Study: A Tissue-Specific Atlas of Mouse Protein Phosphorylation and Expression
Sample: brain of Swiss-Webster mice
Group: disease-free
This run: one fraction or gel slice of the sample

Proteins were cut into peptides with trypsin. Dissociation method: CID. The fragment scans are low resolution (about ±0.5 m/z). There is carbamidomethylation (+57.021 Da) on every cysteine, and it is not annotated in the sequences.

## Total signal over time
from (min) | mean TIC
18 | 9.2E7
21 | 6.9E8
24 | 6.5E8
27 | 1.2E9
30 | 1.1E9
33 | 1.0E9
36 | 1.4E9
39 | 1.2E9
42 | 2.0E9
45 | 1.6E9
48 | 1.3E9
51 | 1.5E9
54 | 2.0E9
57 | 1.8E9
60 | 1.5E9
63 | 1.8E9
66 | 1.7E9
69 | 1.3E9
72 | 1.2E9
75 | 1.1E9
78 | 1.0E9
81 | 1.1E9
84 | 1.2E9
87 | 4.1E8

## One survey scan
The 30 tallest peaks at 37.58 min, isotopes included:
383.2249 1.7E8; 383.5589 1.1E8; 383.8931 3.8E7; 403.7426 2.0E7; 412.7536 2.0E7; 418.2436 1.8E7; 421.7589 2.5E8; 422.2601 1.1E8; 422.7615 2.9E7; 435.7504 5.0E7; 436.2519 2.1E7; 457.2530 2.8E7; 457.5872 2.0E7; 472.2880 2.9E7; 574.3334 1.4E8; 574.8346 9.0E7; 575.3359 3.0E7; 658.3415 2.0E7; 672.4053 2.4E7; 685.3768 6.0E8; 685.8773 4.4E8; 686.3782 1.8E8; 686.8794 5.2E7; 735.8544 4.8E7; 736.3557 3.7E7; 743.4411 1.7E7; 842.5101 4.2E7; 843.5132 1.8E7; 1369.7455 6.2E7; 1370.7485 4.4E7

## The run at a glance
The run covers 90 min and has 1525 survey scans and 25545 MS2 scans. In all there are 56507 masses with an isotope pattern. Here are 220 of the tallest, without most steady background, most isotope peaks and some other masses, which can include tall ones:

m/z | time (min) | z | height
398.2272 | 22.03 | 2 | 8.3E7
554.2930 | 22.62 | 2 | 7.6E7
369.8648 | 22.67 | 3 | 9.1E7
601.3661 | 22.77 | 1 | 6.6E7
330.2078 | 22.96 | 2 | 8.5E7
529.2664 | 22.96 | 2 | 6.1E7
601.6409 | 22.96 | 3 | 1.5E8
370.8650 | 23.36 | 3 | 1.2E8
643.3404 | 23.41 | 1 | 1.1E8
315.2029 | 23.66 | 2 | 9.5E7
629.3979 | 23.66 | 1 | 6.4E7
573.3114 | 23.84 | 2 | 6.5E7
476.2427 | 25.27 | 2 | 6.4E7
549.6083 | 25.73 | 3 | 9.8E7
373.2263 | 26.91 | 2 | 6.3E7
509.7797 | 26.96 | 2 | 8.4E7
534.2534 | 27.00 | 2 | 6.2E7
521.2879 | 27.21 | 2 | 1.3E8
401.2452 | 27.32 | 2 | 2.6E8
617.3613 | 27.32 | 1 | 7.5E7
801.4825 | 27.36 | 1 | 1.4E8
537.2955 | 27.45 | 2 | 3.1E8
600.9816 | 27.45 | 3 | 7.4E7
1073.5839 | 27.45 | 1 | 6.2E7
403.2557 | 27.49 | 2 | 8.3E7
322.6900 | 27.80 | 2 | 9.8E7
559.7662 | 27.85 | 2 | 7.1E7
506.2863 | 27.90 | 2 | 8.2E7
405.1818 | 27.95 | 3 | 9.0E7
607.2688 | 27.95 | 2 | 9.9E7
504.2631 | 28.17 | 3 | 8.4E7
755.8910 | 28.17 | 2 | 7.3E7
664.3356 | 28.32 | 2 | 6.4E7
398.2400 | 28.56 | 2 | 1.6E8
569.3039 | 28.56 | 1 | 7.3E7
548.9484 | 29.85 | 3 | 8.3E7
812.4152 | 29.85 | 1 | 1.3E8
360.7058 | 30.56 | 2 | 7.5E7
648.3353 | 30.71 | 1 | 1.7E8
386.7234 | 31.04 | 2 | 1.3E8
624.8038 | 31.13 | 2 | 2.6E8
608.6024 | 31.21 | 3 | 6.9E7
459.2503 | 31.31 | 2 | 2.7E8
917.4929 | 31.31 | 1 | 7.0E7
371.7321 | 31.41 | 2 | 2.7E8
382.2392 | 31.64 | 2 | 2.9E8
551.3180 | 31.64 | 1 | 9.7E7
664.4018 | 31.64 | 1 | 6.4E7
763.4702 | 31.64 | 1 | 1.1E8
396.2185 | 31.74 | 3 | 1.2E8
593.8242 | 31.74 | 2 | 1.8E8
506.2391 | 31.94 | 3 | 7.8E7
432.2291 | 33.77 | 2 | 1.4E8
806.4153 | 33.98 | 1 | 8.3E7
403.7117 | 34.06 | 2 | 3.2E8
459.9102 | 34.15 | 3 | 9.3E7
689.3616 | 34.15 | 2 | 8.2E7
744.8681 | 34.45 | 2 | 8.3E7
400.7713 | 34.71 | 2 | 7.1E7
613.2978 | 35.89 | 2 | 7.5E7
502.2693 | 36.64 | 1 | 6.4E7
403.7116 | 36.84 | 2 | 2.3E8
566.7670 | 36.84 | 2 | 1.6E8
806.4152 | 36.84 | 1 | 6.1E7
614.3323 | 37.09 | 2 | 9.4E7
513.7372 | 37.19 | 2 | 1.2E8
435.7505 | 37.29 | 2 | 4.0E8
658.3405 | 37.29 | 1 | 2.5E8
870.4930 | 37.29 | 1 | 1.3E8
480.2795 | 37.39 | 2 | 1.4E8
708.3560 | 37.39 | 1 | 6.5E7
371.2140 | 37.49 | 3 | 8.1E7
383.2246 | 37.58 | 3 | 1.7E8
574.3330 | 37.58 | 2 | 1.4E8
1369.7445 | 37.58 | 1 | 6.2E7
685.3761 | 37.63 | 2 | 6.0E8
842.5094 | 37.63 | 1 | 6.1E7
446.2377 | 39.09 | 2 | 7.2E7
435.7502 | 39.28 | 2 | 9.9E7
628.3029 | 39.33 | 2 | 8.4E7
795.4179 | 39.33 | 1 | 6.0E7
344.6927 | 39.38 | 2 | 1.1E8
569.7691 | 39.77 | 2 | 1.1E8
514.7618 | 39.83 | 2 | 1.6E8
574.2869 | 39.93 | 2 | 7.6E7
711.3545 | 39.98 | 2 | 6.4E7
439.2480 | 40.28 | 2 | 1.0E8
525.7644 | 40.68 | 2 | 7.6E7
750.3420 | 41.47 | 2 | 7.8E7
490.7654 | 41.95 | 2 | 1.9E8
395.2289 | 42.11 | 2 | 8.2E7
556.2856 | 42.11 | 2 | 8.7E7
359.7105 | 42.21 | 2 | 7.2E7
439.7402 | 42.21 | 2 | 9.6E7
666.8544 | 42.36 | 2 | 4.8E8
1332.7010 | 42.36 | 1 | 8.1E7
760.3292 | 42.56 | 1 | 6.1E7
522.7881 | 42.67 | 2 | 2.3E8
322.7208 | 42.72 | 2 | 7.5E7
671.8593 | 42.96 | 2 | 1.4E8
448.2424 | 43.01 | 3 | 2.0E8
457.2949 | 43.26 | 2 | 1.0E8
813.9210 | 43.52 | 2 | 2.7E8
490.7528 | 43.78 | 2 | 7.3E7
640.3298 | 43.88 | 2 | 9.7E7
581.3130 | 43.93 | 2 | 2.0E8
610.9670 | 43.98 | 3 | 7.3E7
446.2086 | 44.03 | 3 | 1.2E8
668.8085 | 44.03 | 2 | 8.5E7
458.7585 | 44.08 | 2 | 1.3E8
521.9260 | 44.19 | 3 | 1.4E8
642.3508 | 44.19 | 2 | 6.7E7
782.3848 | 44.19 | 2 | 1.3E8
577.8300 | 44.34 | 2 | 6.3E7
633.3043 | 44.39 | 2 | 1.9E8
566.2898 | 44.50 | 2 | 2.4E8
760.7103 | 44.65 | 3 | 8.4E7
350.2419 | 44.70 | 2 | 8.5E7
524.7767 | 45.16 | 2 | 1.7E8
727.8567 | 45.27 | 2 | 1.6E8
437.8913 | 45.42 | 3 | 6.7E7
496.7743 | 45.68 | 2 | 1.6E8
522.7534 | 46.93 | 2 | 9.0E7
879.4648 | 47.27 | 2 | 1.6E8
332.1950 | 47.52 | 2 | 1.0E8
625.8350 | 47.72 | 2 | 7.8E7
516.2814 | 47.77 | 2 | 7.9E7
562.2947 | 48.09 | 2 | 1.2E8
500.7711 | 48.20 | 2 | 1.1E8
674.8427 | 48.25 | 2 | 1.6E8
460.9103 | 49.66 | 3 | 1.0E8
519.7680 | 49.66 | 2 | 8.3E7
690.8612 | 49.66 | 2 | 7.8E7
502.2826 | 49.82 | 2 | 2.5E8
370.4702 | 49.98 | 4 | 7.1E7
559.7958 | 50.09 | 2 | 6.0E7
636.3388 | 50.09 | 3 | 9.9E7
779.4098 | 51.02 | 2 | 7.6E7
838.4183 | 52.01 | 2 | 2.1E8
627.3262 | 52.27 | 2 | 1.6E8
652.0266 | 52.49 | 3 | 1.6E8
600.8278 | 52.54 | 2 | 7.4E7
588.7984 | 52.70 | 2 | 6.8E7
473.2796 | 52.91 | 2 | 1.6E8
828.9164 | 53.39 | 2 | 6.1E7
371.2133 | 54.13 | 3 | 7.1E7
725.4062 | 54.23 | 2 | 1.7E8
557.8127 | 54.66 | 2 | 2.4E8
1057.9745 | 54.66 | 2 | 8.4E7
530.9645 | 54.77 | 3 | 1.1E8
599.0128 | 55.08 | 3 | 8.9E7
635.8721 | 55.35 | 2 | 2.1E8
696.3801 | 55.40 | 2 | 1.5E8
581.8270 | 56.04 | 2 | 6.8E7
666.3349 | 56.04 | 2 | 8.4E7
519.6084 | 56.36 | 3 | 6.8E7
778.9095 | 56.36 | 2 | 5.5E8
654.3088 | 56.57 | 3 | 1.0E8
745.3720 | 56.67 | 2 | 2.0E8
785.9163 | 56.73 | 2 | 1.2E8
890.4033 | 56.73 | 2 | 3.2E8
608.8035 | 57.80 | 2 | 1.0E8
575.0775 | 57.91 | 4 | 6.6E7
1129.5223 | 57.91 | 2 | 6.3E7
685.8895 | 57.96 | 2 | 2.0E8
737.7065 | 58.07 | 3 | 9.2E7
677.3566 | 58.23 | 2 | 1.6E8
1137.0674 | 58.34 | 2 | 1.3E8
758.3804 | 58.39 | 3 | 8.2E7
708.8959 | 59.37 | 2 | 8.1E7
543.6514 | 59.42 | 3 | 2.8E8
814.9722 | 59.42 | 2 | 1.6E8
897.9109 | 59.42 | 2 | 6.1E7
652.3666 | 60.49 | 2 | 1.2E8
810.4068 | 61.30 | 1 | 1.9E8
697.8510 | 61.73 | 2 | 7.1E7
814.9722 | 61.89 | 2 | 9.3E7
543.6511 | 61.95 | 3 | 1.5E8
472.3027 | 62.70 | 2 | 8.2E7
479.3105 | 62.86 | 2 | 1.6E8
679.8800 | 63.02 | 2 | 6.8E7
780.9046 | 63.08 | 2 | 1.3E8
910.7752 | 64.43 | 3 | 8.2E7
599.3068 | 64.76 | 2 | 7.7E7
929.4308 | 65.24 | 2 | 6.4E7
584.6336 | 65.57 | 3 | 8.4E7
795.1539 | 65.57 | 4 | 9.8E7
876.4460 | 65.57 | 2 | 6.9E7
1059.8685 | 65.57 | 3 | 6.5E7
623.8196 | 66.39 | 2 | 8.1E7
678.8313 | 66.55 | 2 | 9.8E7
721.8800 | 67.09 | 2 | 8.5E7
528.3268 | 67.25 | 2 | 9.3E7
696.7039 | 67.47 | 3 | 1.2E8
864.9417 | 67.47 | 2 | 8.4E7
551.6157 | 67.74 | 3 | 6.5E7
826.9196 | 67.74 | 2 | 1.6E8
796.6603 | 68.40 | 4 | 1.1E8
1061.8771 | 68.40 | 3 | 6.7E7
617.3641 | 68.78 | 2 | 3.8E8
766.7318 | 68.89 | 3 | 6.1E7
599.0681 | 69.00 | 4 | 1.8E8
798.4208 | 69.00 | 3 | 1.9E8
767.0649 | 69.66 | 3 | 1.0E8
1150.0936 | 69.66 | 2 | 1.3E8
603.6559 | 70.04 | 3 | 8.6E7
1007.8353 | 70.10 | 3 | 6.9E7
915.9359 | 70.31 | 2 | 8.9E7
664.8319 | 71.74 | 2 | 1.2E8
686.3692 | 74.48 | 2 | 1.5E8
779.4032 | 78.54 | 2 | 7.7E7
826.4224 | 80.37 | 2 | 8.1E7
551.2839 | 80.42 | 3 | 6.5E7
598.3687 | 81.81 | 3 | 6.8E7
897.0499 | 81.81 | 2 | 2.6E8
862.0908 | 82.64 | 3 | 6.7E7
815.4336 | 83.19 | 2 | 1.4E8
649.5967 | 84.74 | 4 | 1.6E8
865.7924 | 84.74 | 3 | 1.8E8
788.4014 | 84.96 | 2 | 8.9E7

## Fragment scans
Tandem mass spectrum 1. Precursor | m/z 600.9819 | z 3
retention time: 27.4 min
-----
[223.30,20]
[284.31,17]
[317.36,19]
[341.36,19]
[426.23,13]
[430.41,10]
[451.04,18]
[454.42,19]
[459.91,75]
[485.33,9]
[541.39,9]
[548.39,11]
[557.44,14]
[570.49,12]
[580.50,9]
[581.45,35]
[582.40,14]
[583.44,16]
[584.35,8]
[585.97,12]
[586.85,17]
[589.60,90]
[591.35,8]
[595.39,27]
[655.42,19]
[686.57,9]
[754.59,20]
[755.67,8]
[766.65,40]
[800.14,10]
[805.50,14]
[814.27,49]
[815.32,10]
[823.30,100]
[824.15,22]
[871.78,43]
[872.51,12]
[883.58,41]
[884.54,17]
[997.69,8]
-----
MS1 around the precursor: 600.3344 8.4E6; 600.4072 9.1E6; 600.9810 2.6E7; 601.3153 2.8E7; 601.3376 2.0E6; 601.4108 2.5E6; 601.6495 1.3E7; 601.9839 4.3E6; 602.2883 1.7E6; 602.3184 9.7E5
Candidates:
* RLSQIGVENTEENRR (99%)
Assignments: 223.30 -> y3++ | 459.91 -> y7++ | 485.33 -> b4+ | 580.50 -> b5-H2O+ | 581.45 -> b5-NH3+ | 582.40 -> b5-NH3+ M+1 | 595.39 -> precursor-H2O+++ | 655.42 -> b6+ | 754.59 -> b7+ | 755.67 -> b7+ M+1 | 766.65 -> y13++ | 814.27 -> b14++ | 823.30 -> y14++ | 883.58 -> b8+ | 884.54 -> b8+ M+1 | 997.69 -> b9+

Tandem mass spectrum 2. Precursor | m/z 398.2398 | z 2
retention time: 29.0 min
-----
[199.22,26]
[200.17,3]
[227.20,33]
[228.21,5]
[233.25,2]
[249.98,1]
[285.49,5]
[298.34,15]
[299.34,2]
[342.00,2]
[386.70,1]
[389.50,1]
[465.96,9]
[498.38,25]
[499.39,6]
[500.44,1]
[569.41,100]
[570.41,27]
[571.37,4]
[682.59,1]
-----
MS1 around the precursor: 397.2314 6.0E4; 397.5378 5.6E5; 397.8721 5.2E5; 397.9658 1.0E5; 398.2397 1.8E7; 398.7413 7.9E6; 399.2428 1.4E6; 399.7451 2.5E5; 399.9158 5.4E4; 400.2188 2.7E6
Candidates:
* IIAPPER (90%)
Assignments: 199.22 -> a2+ | 227.20 -> b2+ | 285.49 -> y5++ | 298.34 -> b3+ | 342.00 -> y6++ | 498.38 -> y4+ | 499.39 -> y4+ M+1 | 569.41 -> y5+ | 570.41 -> y5+ M+1

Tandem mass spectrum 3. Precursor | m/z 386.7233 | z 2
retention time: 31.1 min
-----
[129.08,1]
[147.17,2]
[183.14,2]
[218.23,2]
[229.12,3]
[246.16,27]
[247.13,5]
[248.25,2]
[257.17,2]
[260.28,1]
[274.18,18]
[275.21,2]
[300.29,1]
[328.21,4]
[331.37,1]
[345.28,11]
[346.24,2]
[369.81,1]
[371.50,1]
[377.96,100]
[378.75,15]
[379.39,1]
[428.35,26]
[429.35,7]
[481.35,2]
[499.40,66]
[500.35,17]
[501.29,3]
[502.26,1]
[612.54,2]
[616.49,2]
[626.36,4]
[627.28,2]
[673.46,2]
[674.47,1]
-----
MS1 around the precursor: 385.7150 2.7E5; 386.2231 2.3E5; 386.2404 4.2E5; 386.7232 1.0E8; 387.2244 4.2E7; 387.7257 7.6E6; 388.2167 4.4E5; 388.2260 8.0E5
Candidates:
* CLAPLAK (99%)
Assignments: 147.17 -> y1+ | 218.23 -> y2+ | 246.16 -> a2+ | 274.18 -> b2+ | 328.21 -> b3-NH3+ | 345.28 -> b3+ | 377.96 -> precursor-H2O++ | 428.35 -> y4+ | 429.35 -> y4+ M+1 | 481.35 -> y5-H2O+ | 499.40 -> y5+ | 500.35 -> y5+ M+1 | 612.54 -> y6+ | 626.36 -> b6+ | 627.28 -> b6+ M+1

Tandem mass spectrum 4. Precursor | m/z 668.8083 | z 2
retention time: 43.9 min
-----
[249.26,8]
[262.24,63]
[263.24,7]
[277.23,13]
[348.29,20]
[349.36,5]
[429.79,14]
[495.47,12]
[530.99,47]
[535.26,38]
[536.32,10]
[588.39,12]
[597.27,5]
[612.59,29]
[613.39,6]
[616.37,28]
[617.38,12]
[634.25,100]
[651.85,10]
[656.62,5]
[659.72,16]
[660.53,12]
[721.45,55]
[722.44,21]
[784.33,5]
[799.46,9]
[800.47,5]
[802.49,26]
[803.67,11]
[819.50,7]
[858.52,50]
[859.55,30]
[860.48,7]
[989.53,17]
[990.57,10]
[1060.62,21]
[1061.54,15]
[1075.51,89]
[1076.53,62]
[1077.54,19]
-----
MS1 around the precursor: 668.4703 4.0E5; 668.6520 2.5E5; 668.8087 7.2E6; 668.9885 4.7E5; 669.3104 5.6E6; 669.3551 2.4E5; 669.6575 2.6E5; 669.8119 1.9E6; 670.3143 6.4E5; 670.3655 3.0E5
Candidates:
* IYAMHWGTDSR (99%)
Assignments: 249.26 -> a2+ | 262.24 -> y2+ | 277.23 -> b2+ | 348.29 -> b3+ | 429.79 -> y7++ | 495.47 -> y8++ | 530.99 -> y9++ | 535.26 -> y5+ | 536.32 -> y5+ M+1 | 588.39 -> a5+ | 612.59 -> y10++ | 616.37 -> b5+ | 617.38 -> b5+ M+1 | 659.72 -> precursor-H2O++ | 721.45 -> y6+ | 722.44 -> y6+ M+1 | 784.33 -> b6-H2O+ | 802.49 -> b6+ | 803.67 -> b6+ M+1 | 858.52 -> y7+ | 989.53 -> y8+ | 990.57 -> y8+ M+1 | 1060.62 -> y9+ | 1061.54 -> y9+ M+1 | 1075.51 -> b9+ | 1076.53 -> b9+ M+1

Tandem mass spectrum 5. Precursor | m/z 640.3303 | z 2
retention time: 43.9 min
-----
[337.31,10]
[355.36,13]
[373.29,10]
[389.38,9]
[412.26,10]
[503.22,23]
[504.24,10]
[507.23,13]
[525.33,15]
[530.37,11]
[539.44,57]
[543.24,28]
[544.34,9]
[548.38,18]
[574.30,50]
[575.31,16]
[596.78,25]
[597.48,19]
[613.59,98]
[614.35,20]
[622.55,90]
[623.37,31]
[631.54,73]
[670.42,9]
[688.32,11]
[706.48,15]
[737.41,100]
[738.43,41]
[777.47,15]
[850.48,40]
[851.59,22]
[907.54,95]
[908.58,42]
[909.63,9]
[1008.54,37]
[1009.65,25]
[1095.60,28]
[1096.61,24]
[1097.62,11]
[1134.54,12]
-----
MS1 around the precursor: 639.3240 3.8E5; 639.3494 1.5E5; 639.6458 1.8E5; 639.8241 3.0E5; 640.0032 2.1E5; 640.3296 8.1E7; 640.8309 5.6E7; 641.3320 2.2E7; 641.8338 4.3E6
Candidates:
* SPSTGLYANLEK (99%)
Assignments: 373.29 -> b4+ | 389.38 -> y3+ | 412.26 -> b5-H2O+ | 503.22 -> y4+ | 504.24 -> y4+ M+1 | 525.33 -> b6-H2O+ | 543.24 -> b6+ | 544.34 -> b6+ M+1 | 548.38 -> y10++ | 574.30 -> y5+ | 575.31 -> y5+ M+1 | 596.78 -> y11++ | 631.54 -> precursor-H2O++ | 688.32 -> b7-H2O+ | 706.48 -> b7+ | 737.41 -> y6+ | 738.43 -> y6+ M+1 | 777.47 -> b8+ | 850.48 -> y7+ | 851.59 -> y7+ M+1 | 907.54 -> y8+ | 908.58 -> y8+ M+1 | 1008.54 -> y9+ | 1009.65 -> y9+ M+1 | 1095.60 -> y10+ | 1096.61 -> y10+ M+1

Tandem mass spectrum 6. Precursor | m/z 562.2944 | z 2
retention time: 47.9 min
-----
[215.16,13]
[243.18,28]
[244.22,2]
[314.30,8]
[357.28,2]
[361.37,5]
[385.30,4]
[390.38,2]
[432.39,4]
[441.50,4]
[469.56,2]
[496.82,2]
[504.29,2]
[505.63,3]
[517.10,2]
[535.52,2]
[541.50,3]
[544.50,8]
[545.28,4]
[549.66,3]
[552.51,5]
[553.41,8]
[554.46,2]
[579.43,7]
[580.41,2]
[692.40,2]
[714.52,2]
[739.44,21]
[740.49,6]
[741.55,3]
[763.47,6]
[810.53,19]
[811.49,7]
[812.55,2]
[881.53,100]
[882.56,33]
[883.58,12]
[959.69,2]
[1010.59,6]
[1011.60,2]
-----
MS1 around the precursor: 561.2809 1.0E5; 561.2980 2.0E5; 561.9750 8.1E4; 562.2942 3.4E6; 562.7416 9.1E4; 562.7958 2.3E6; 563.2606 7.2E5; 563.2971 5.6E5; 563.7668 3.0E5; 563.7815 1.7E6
Candidates:
* IEAACFATIK (99%)
Assignments: 215.16 -> a2+ | 243.18 -> b2+ | 314.30 -> b3+ | 357.28 -> a4+ | 361.37 -> y3+ | 385.30 -> b4+ | 432.39 -> y4+ | 441.50 -> y8++ | 545.28 -> b5+ | 553.41 -> precursor-H2O++ | 579.43 -> y5+ | 580.41 -> y5+ M+1 | 692.40 -> b6+ | 739.44 -> y6+ | 740.49 -> y6+ M+1 | 763.47 -> b7+ | 810.53 -> y7+ | 811.49 -> y7+ M+1 | 881.53 -> y8+ | 882.56 -> y8+ M+1 | 959.69 -> b9-H2O+ | 1010.59 -> y9+ | 1011.60 -> y9+ M+1

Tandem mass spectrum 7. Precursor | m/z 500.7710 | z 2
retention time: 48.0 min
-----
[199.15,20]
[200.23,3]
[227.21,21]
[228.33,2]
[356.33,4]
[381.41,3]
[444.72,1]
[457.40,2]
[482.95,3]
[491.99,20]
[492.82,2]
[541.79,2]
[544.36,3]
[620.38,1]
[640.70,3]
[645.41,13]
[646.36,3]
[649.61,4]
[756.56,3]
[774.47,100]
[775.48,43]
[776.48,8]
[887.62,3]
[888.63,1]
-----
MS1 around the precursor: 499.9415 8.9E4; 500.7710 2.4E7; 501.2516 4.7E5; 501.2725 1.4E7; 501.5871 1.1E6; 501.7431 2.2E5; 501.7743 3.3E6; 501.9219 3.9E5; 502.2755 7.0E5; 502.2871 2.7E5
Candidates:
* LIETYFSK (99%)
Assignments: 199.15 -> a2+ | 227.21 -> b2+ | 356.33 -> b3+ | 381.41 -> y3+ | 457.40 -> b4+ | 491.99 -> precursor-H2O++ | 544.36 -> y4+ | 620.38 -> b5+ | 645.41 -> y5+ | 646.36 -> y5+ M+1 | 756.56 -> y6-H2O+ | 774.47 -> y6+ | 775.48 -> y6+ M+1 | 887.62 -> y7+ | 888.63 -> y7+ M+1

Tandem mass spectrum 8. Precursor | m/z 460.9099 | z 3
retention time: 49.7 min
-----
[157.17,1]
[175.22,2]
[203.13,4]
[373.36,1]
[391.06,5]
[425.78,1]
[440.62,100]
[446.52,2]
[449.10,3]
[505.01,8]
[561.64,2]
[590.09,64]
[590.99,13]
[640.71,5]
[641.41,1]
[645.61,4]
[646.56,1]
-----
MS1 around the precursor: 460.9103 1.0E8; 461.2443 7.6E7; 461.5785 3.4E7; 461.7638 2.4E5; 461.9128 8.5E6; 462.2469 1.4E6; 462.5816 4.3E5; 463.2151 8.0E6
Candidates:
* TTGIVETHFTFK (90%)
Assignments: 175.22 -> a2+ | 203.13 -> b2+ | 391.06 -> y6++ | 505.01 -> y8++ | 561.64 -> y9++ | 590.09 -> y10++ | 640.71 -> y11++

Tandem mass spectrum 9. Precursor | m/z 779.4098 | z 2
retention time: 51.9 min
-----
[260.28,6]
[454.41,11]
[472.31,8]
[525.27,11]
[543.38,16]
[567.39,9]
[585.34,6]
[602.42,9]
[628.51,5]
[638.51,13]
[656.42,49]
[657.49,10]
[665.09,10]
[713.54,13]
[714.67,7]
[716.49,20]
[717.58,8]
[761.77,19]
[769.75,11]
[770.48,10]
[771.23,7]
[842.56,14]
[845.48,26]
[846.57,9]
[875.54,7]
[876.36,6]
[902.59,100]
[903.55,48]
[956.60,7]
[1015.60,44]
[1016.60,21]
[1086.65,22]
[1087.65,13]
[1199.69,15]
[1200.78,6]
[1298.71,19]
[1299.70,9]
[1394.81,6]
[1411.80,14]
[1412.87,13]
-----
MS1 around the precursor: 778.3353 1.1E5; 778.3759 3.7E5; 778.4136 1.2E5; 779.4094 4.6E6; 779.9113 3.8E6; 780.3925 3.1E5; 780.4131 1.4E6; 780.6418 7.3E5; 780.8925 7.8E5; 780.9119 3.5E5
Candidates:
* ASAELALGENNEVLK (99%)
Assignments: 260.28 -> y2+ | 454.41 -> b5-H2O+ | 472.31 -> b5+ | 525.27 -> b6-H2O+ | 543.38 -> b6+ | 585.34 -> y5-NH3+ | 602.42 -> y5+ | 628.51 -> a7+ | 638.51 -> b7-H2O+ | 656.42 -> b7+ | 657.49 -> b7+ M+1 | 665.09 -> y12++ | 713.54 -> b8+ | 714.67 -> b8+ M+1 | 716.49 -> y6+ | 717.58 -> y6+ M+1 | 770.48 -> precursor-H2O++ | 842.56 -> b9+ | 845.48 -> y7+ | 846.57 -> y7+ M+1 | 902.59 -> y8+ | 903.55 -> y8+ M+1 | 956.60 -> b10+ | 1015.60 -> y9+ | 1016.60 -> y9+ M+1 | 1086.65 -> y10+ | 1087.65 -> y10+ M+1 | 1199.69 -> b12+ or y11+ | 1298.71 -> b13+ | 1299.70 -> b13+ M+1 | 1394.81 -> b14-NH3+ | 1411.80 -> b14+ | 1412.87 -> b14+ M+1

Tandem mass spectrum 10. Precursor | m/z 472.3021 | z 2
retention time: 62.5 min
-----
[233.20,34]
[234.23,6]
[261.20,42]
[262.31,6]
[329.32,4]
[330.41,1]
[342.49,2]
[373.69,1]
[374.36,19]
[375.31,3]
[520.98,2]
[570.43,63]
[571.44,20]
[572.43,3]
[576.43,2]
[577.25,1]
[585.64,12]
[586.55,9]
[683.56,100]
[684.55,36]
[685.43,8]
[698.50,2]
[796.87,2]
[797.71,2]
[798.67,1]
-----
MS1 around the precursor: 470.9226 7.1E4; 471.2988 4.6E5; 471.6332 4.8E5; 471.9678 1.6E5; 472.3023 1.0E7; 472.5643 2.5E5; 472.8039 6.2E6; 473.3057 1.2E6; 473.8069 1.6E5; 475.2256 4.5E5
Candidates:
* FIIPNIVK (99%)
Assignments: 233.20 -> a2+ | 261.20 -> b2+ | 374.36 -> b3+ | 375.31 -> b3+ M+1 | 570.43 -> y5+ | 571.44 -> y5+ M+1 | 585.64 -> b5+ | 683.56 -> y6+ | 684.55 -> y6+ M+1 | 698.50 -> b6+ | 797.71 -> b7+ | 798.67 -> b7+ M+1

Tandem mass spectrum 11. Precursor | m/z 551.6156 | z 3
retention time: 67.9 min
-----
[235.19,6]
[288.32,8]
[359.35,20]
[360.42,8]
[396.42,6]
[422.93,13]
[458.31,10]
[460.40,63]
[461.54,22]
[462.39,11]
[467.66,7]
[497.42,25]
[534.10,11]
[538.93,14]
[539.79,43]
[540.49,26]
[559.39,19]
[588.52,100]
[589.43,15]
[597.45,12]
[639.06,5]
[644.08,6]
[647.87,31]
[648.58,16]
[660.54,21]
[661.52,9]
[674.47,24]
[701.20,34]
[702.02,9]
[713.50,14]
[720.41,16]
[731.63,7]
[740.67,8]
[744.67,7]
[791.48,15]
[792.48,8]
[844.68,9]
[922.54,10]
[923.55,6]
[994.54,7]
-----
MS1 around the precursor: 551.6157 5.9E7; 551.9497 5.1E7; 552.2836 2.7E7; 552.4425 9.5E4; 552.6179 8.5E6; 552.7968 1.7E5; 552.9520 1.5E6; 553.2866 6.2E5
Candidates:
* FSNEEIAMATVTALR (99%)
Assignments: 235.19 -> b2+ | 288.32 -> y2+ | 359.35 -> y3+ | 396.42 -> b7++ | 422.93 -> y8-H2O++ | 458.31 -> y9-H2O++ | 460.40 -> y4+ | 461.54 -> y4+ M+1 | 467.66 -> y9++ | 497.42 -> b9++ | 538.93 -> b10-H2O++ | 559.39 -> y5+ | 588.52 -> y11++ | 597.45 -> b11++ | 639.06 -> b12-H2O++ | 644.08 -> y12-H2O++ | 647.87 -> b12++ | 660.54 -> y6+ | 661.52 -> y6+ M+1 | 674.47 -> b13-H2O++ | 701.20 -> y13-H2O++ | 713.50 -> y7-H2O+ | 720.41 -> b6+ | 731.63 -> y7+ | 744.67 -> y14-H2O++ | 791.48 -> b7+ | 792.48 -> b7+ M+1 | 922.54 -> b8+ | 923.55 -> b8+ M+1

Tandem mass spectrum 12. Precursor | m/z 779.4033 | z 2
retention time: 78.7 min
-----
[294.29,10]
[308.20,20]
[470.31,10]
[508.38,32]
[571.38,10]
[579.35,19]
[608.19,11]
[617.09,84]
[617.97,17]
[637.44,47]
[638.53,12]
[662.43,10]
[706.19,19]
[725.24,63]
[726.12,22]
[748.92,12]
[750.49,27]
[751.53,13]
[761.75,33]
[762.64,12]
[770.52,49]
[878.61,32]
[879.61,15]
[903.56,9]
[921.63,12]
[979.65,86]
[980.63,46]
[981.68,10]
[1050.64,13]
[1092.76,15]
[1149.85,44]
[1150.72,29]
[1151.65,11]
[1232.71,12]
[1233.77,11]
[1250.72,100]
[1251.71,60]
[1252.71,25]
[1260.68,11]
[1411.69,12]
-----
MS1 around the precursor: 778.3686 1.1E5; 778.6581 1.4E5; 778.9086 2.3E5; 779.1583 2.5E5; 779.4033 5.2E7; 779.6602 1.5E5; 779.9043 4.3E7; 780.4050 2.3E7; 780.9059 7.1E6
Candidates:
* FCTGLTQIETLFK (99%)
Assignments: 294.29 -> y2+ | 308.20 -> b2+ | 508.38 -> y4+ | 579.35 -> b5+ | 617.09 -> y11-H2O++ | 637.44 -> y5+ | 638.53 -> y5+ M+1 | 662.43 -> b6-H2O+ | 706.19 -> y12++ | 750.49 -> y6+ | 751.53 -> y6+ M+1 | 770.52 -> precursor-H2O++ | 878.61 -> y7+ | 879.61 -> y7+ M+1 | 903.56 -> b8-H2O+ | 921.63 -> b8+ | 979.65 -> y8+ | 980.63 -> y8+ M+1 | 1050.64 -> b9+ | 1092.76 -> y9+ | 1149.85 -> y10+ | 1150.72 -> y10+ M+1 | 1151.65 -> b10+ | 1232.71 -> y11-H2O+ | 1250.72 -> y11+ | 1251.71 -> y11+ M+1 | 1411.69 -> b12+

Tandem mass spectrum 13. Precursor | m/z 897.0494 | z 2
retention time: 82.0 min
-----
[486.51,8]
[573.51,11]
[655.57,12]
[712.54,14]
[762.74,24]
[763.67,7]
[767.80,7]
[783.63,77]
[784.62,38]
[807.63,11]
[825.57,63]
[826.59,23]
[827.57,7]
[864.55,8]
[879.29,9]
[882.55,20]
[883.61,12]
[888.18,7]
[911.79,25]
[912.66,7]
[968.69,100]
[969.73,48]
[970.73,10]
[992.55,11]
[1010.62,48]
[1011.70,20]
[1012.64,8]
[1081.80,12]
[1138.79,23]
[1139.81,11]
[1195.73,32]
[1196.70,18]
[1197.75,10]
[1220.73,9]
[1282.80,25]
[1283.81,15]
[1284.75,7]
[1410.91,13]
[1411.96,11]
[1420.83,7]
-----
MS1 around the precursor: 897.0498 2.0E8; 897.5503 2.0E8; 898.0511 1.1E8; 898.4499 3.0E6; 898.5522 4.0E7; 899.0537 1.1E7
Candidates:
* VAVLGASGGIGQPLSLLLK (99%)
Assignments: 486.51 -> y4+ | 573.51 -> y5+ | 655.57 -> b8+ | 712.54 -> b9+ | 762.74 -> y16++ | 783.63 -> y7+ | 784.62 -> y7+ M+1 | 807.63 -> b10-H2O+ | 825.57 -> b10+ | 826.59 -> b10+ M+1 | 864.55 -> b11-H2O+ | 882.55 -> b11+ | 883.61 -> b11+ M+1 | 888.18 -> precursor-H2O++ | 911.79 -> y8+ | 912.66 -> y8+ M+1 | 968.69 -> y9+ | 969.73 -> y9+ M+1 | 992.55 -> b12-H2O+ | 1010.62 -> b12+ | 1011.70 -> b12+ M+1 | 1081.80 -> y10+ | 1138.79 -> y11+ | 1139.81 -> y11+ M+1 | 1195.73 -> y12+ | 1196.70 -> y12+ M+1 | 1220.73 -> b14+ | 1282.80 -> y13+ | 1283.81 -> y13+ M+1 | 1410.91 -> y15+ | 1411.96 -> y15+ M+1 | 1420.83 -> b16+

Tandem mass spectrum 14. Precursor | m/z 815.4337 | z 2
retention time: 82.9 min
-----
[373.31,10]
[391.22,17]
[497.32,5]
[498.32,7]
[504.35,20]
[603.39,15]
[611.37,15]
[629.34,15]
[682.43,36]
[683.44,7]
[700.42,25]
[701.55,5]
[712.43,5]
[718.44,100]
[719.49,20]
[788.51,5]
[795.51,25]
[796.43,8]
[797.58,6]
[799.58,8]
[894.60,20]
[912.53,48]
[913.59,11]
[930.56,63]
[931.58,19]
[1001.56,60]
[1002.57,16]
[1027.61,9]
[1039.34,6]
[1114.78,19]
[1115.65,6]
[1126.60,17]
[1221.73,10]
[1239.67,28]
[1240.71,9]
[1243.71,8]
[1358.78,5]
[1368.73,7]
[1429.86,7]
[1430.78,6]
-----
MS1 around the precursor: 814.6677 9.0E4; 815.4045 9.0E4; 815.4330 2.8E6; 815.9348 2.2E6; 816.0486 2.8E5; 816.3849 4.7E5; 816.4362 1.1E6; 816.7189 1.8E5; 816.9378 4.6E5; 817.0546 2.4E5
Candidates:
* SLADELALVDVLEDK (99%)
Assignments: 373.31 -> y3-H2O+ | 391.22 -> y3+ | 498.32 -> b5-H2O+ | 504.35 -> y4+ | 603.39 -> y5+ | 611.37 -> b6-H2O+ | 629.34 -> b6+ | 682.43 -> b7-H2O+ | 683.44 -> b7-H2O+ M+1 | 700.42 -> b7+ | 701.55 -> b7+ M+1 | 718.44 -> y6+ | 719.49 -> y6+ M+1 | 795.51 -> b8-H2O+ | 796.43 -> b8-H2O+ M+1 | 894.60 -> b9-H2O+ | 912.53 -> b9+ | 913.59 -> b9+ M+1 | 930.56 -> y8+ | 931.58 -> y8+ M+1 | 1001.56 -> y9+ | 1002.57 -> y9+ M+1 | 1027.61 -> b10+ | 1114.78 -> y10+ | 1115.65 -> y10+ M+1 | 1126.60 -> b11+ | 1221.73 -> b12-H2O+ | 1239.67 -> b12+ | 1240.71 -> b12+ M+1 | 1243.71 -> y11+ | 1358.78 -> y12+ | 1368.73 -> b13+ | 1429.86 -> y13+ | 1430.78 -> y13+ M+1

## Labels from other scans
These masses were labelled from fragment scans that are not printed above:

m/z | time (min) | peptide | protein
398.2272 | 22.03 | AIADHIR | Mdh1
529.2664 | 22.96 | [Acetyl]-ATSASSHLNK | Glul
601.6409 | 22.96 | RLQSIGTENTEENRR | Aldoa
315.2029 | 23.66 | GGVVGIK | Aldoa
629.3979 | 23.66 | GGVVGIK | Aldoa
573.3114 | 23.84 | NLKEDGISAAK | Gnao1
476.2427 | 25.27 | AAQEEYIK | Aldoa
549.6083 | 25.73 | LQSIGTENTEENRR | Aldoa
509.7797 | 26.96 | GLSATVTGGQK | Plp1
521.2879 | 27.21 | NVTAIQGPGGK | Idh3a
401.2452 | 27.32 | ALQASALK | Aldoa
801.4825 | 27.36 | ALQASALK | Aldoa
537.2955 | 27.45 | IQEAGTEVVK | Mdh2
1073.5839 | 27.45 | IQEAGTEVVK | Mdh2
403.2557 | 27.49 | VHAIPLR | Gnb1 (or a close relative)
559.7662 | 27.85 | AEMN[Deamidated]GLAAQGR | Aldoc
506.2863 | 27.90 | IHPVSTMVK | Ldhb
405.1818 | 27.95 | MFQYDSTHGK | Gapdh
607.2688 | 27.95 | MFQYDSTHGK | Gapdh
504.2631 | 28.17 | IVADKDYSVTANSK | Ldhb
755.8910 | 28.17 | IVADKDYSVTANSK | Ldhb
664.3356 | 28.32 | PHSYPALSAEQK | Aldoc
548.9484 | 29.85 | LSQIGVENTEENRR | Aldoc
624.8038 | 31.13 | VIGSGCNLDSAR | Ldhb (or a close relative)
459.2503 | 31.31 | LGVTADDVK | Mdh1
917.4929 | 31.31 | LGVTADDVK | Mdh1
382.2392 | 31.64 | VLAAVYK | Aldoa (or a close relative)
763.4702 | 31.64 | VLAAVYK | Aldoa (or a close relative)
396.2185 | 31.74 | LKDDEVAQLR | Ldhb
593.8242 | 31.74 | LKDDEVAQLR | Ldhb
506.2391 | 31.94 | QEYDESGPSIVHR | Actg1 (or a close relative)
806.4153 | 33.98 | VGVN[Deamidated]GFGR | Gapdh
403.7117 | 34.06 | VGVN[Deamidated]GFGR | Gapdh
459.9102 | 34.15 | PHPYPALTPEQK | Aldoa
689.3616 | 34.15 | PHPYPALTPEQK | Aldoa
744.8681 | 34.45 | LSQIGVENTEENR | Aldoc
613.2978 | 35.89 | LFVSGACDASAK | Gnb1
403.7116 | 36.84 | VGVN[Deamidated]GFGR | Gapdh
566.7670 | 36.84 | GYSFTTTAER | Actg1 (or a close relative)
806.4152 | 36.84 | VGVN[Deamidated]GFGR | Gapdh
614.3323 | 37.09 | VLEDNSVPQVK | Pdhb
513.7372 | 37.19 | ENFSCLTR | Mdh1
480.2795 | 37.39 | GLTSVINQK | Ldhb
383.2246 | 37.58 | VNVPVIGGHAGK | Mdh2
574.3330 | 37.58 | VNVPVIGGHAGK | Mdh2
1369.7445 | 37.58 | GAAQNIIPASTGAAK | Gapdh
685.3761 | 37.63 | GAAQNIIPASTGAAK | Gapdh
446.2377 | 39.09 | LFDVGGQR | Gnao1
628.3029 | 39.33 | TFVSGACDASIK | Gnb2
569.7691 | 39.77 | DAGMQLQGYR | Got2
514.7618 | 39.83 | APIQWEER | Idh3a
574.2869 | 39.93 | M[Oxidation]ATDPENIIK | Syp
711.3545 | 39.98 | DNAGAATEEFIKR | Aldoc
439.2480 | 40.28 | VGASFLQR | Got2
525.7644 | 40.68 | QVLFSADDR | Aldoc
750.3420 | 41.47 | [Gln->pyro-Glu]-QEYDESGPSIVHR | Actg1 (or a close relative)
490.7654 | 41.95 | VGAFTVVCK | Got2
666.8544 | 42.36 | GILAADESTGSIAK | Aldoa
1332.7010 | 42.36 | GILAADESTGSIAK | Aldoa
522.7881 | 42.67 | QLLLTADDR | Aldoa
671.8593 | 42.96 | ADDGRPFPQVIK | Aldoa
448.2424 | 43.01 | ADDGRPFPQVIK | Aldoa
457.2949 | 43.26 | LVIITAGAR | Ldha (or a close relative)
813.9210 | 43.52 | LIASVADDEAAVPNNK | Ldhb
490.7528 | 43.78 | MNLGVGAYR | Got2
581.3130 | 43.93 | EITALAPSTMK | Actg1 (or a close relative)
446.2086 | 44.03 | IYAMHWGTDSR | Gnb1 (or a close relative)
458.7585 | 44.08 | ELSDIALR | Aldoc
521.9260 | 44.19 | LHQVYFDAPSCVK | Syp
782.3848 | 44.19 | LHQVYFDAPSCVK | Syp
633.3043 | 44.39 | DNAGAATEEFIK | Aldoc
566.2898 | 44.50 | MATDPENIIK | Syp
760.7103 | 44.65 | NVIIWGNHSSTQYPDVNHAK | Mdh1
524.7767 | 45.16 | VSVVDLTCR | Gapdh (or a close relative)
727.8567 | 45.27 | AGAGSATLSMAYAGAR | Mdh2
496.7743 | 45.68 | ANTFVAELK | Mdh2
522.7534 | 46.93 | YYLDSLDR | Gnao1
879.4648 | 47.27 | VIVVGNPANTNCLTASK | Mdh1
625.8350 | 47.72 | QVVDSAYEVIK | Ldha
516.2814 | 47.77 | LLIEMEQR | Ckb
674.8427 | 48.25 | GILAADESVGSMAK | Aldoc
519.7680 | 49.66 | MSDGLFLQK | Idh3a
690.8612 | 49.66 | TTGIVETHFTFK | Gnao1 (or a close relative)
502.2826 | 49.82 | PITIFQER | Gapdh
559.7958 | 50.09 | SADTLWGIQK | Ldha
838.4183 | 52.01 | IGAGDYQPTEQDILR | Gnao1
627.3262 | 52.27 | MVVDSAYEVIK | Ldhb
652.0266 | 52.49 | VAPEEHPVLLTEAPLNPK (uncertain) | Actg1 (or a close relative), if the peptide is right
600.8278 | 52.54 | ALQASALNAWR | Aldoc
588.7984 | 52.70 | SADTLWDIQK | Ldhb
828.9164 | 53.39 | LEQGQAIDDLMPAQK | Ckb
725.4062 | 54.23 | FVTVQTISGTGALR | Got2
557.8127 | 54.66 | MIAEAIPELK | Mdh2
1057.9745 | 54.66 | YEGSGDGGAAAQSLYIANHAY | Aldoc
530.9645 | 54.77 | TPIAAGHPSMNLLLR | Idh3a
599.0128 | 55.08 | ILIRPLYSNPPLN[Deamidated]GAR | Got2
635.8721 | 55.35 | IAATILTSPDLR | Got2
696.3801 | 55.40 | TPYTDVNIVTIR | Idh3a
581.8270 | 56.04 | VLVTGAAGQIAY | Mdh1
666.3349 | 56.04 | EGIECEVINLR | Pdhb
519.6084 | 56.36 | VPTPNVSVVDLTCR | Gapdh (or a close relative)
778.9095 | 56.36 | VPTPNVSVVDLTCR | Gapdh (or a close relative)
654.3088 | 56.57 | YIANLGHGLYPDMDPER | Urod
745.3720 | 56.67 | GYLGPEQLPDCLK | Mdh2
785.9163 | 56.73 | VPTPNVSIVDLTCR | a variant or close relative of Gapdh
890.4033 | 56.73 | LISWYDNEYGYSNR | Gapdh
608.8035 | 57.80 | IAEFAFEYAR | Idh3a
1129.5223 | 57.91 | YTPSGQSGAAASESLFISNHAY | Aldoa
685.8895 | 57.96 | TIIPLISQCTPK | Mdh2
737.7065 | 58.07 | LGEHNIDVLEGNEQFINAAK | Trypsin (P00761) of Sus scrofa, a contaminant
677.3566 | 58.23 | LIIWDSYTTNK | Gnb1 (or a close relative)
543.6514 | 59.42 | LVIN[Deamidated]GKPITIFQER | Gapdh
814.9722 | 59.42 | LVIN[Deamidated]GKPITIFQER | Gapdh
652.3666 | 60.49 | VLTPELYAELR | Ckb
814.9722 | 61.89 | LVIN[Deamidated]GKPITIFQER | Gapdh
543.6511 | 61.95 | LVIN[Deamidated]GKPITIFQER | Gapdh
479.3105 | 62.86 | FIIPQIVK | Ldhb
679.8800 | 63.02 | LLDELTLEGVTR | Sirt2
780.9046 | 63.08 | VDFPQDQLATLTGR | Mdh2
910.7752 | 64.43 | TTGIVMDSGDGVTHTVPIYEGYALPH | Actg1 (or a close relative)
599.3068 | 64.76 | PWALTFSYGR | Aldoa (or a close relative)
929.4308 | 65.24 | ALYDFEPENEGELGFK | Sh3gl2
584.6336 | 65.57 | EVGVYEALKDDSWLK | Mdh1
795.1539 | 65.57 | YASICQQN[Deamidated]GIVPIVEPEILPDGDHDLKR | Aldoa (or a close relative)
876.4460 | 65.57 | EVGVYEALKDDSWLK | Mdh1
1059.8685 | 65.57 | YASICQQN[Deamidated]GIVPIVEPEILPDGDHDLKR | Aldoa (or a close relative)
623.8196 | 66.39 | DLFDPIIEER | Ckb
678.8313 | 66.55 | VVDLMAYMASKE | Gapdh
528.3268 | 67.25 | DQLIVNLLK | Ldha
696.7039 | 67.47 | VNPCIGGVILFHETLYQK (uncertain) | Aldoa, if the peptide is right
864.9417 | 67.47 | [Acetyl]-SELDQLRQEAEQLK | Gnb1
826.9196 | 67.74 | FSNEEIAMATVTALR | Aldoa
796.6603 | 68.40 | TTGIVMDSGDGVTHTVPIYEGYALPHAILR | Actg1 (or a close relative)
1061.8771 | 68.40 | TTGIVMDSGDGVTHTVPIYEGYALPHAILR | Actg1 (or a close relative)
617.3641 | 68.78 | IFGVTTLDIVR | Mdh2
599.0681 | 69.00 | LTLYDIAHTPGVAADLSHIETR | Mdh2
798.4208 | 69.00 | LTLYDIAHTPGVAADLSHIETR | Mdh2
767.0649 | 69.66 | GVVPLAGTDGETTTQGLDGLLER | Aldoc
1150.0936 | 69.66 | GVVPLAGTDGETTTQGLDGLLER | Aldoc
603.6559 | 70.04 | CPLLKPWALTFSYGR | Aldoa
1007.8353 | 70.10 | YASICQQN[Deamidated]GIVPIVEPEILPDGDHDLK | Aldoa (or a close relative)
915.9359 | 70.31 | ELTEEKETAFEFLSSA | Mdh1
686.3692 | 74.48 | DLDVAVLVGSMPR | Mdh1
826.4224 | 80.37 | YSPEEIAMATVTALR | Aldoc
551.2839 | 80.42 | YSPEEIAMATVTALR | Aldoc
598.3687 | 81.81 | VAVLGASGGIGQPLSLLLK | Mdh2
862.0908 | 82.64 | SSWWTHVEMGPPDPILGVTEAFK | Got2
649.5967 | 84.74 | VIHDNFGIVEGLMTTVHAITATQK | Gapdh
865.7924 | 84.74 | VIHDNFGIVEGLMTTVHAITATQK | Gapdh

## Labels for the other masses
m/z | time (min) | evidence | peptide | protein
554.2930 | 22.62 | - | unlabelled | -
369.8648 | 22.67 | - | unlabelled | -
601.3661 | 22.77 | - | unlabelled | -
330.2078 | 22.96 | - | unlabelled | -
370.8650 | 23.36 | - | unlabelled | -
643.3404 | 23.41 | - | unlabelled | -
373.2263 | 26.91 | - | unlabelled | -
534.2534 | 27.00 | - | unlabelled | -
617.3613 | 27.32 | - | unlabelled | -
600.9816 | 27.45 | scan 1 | RLSQIGVENTEENRR | Aldoc
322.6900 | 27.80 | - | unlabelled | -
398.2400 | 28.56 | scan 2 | IIAPPER | Actg1 (or a close relative)
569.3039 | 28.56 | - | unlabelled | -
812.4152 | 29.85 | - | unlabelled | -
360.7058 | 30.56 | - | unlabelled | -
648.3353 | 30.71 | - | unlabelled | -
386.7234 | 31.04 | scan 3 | CLAPLAK | Gapdh (or a close relative)
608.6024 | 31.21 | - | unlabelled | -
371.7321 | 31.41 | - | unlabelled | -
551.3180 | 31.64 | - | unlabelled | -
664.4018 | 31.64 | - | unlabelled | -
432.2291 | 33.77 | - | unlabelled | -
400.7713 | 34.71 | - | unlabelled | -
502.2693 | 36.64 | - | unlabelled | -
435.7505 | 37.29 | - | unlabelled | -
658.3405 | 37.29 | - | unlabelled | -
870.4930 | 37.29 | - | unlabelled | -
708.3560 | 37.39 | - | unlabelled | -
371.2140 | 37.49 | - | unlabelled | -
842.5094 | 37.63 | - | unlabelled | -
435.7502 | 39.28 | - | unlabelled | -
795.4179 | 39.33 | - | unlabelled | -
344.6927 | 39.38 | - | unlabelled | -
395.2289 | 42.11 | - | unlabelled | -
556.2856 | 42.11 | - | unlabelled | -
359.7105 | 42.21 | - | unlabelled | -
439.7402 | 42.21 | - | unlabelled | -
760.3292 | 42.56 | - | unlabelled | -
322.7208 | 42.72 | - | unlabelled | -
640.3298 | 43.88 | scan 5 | SPSTGLYANLEK | Sirt2
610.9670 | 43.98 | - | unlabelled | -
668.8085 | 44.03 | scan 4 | IYAMHWGTDSR | Gnb1 (or a close relative)
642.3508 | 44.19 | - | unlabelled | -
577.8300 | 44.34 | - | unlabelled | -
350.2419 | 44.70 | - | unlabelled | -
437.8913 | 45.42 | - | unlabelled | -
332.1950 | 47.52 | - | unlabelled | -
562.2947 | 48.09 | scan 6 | IEAACFATIK | Idh3a
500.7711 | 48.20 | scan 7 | LIETYFSK | Plp1
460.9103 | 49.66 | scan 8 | TTGIVETHFTFK | Gnao1 (or a close relative)
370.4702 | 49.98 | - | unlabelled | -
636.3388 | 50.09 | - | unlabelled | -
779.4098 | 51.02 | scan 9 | ASAELALGENNEVLK | Got2
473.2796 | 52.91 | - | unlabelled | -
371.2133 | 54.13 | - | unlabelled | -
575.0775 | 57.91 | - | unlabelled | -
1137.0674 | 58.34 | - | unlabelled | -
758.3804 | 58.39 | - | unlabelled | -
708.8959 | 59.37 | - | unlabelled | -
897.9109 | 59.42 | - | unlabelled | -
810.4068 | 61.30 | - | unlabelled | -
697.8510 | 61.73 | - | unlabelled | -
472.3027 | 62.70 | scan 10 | FIIPNIVK | Ldha
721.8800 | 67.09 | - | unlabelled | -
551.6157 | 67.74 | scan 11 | FSNEEIAMATVTALR | Aldoa
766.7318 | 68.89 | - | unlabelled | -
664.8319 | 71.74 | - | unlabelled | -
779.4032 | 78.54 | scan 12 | FCTGLTQIETLFK | Ckb
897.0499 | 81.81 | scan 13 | VAVLGASGGIGQPLSLLLK | Mdh2
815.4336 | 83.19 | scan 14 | SLADELALVDVLEDK | Ldhb
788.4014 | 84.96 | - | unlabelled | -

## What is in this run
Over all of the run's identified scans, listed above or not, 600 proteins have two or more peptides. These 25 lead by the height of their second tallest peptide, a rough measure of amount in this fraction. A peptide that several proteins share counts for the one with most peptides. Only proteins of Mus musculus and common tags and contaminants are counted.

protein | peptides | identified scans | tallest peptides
Glyceraldehyde-3-phosphate dehydrogenase (Gapdh, P16858) | 51 | 541 | 6.0E8 5.5E8 4.0E8
Malate dehydrogenase, mitochondrial (Mdh2, P08249) | 28 | 141 | 3.8E8 3.1E8 2.8E8
Fructose-bisphosphate aldolase A (Aldoa, P05064) | 53 | 369 | 4.8E8 2.9E8 2.6E8
Malate dehydrogenase, cytoplasmic (Mdh1, P14152) | 24 | 124 | 3.1E8 2.7E8 2.6E8
L-lactate dehydrogenase B chain (Ldhb, P16125) | 28 | 125 | 2.7E8 2.6E8 1.8E8
Actin, cytoplasmic 2 (Actg1, P63260) | 29 | 202 | 2.7E8 2.0E8 2.0E8
Aspartate aminotransferase, mitochondrial (Got2, P05202) | 48 | 194 | 2.1E8 1.9E8 1.7E8
Fructose-bisphosphate aldolase C (Aldoc, P05063) | 35 | 178 | 1.9E8 1.6E8 1.4E8
Guanine nucleotide-binding protein G(o) subunit alpha (Gnao1, P18872) | 36 | 158 | 2.1E8 1.6E8 1.5E8
Isocitrate dehydrogenase [NAD] subunit alpha, mitochondrial (Idh3a, Q9D6R2) | 23 | 84 | 1.6E8 1.5E8 1.3E8
Guanine nucleotide-binding protein G(I)/G(S)/G(T) subunit beta-1 (Gnb1, P62874) | 19 | 151 | 1.6E8 1.4E8 1.2E8
Synaptophysin (Syp, Q62277) | 6 | 60 | 2.4E8 1.4E8 2.9E7
Trypsin (P00761, Sus scrofa), a common contaminant | 8 | 42 | 3.2E8 1.2E8 9.2E7
L-lactate dehydrogenase A chain (Ldha, P06151) | 24 | 79 | 1.0E8 9.3E7 8.2E7
Pyruvate dehydrogenase E1 component subunit beta, mitochondrial (Pdhb, Q9D051) | 18 | 83 | 9.4E7 8.4E7 5.1E7
Myelin proteolipid protein (Plp1, P60202) | 7 | 22 | 1.1E8 8.4E7 5.3E7
Creatine kinase B-type (Ckb, Q04447) | 21 | 145 | 1.2E8 8.1E7 7.9E7
NAD-dependent protein deacetylase sirtuin-2 (Sirt2, Q8VDQ8) | 24 | 64 | 9.7E7 6.8E7 5.1E7
Endophilin-A1 (Sh3gl2, Q62420) | 19 | 56 | 6.4E7 5.7E7 5.3E7
Isocitrate dehydrogenase [NAD] subunit, mitochondrial (Idh3b, Q91VA7) | 21 | 67 | 5.8E7 5.1E7 4.9E7
Keratin, type I cytoskeletal 10 (KRT10, P13645, Homo sapiens), a common contaminant | 29 | 53 | 5.7E7 4.4E7 3.0E7
Syntaxin-1B (Stx1b, P61264) | 17 | 46 | 4.6E7 4.4E7 3.7E7
Gamma-soluble NSF attachment protein (Napg, Q9CWZ7) | 16 | 42 | 4.8E7 4.4E7 2.8E7
Neuronal membrane glycoprotein M6-a (Gpm6a, P35802) | 10 | 18 | 5.0E7 4.3E7 1.6E7
Aspartate aminotransferase, cytoplasmic (Got1, P05201) | 23 | 58 | 5.0E7 4.1E7 3.1E7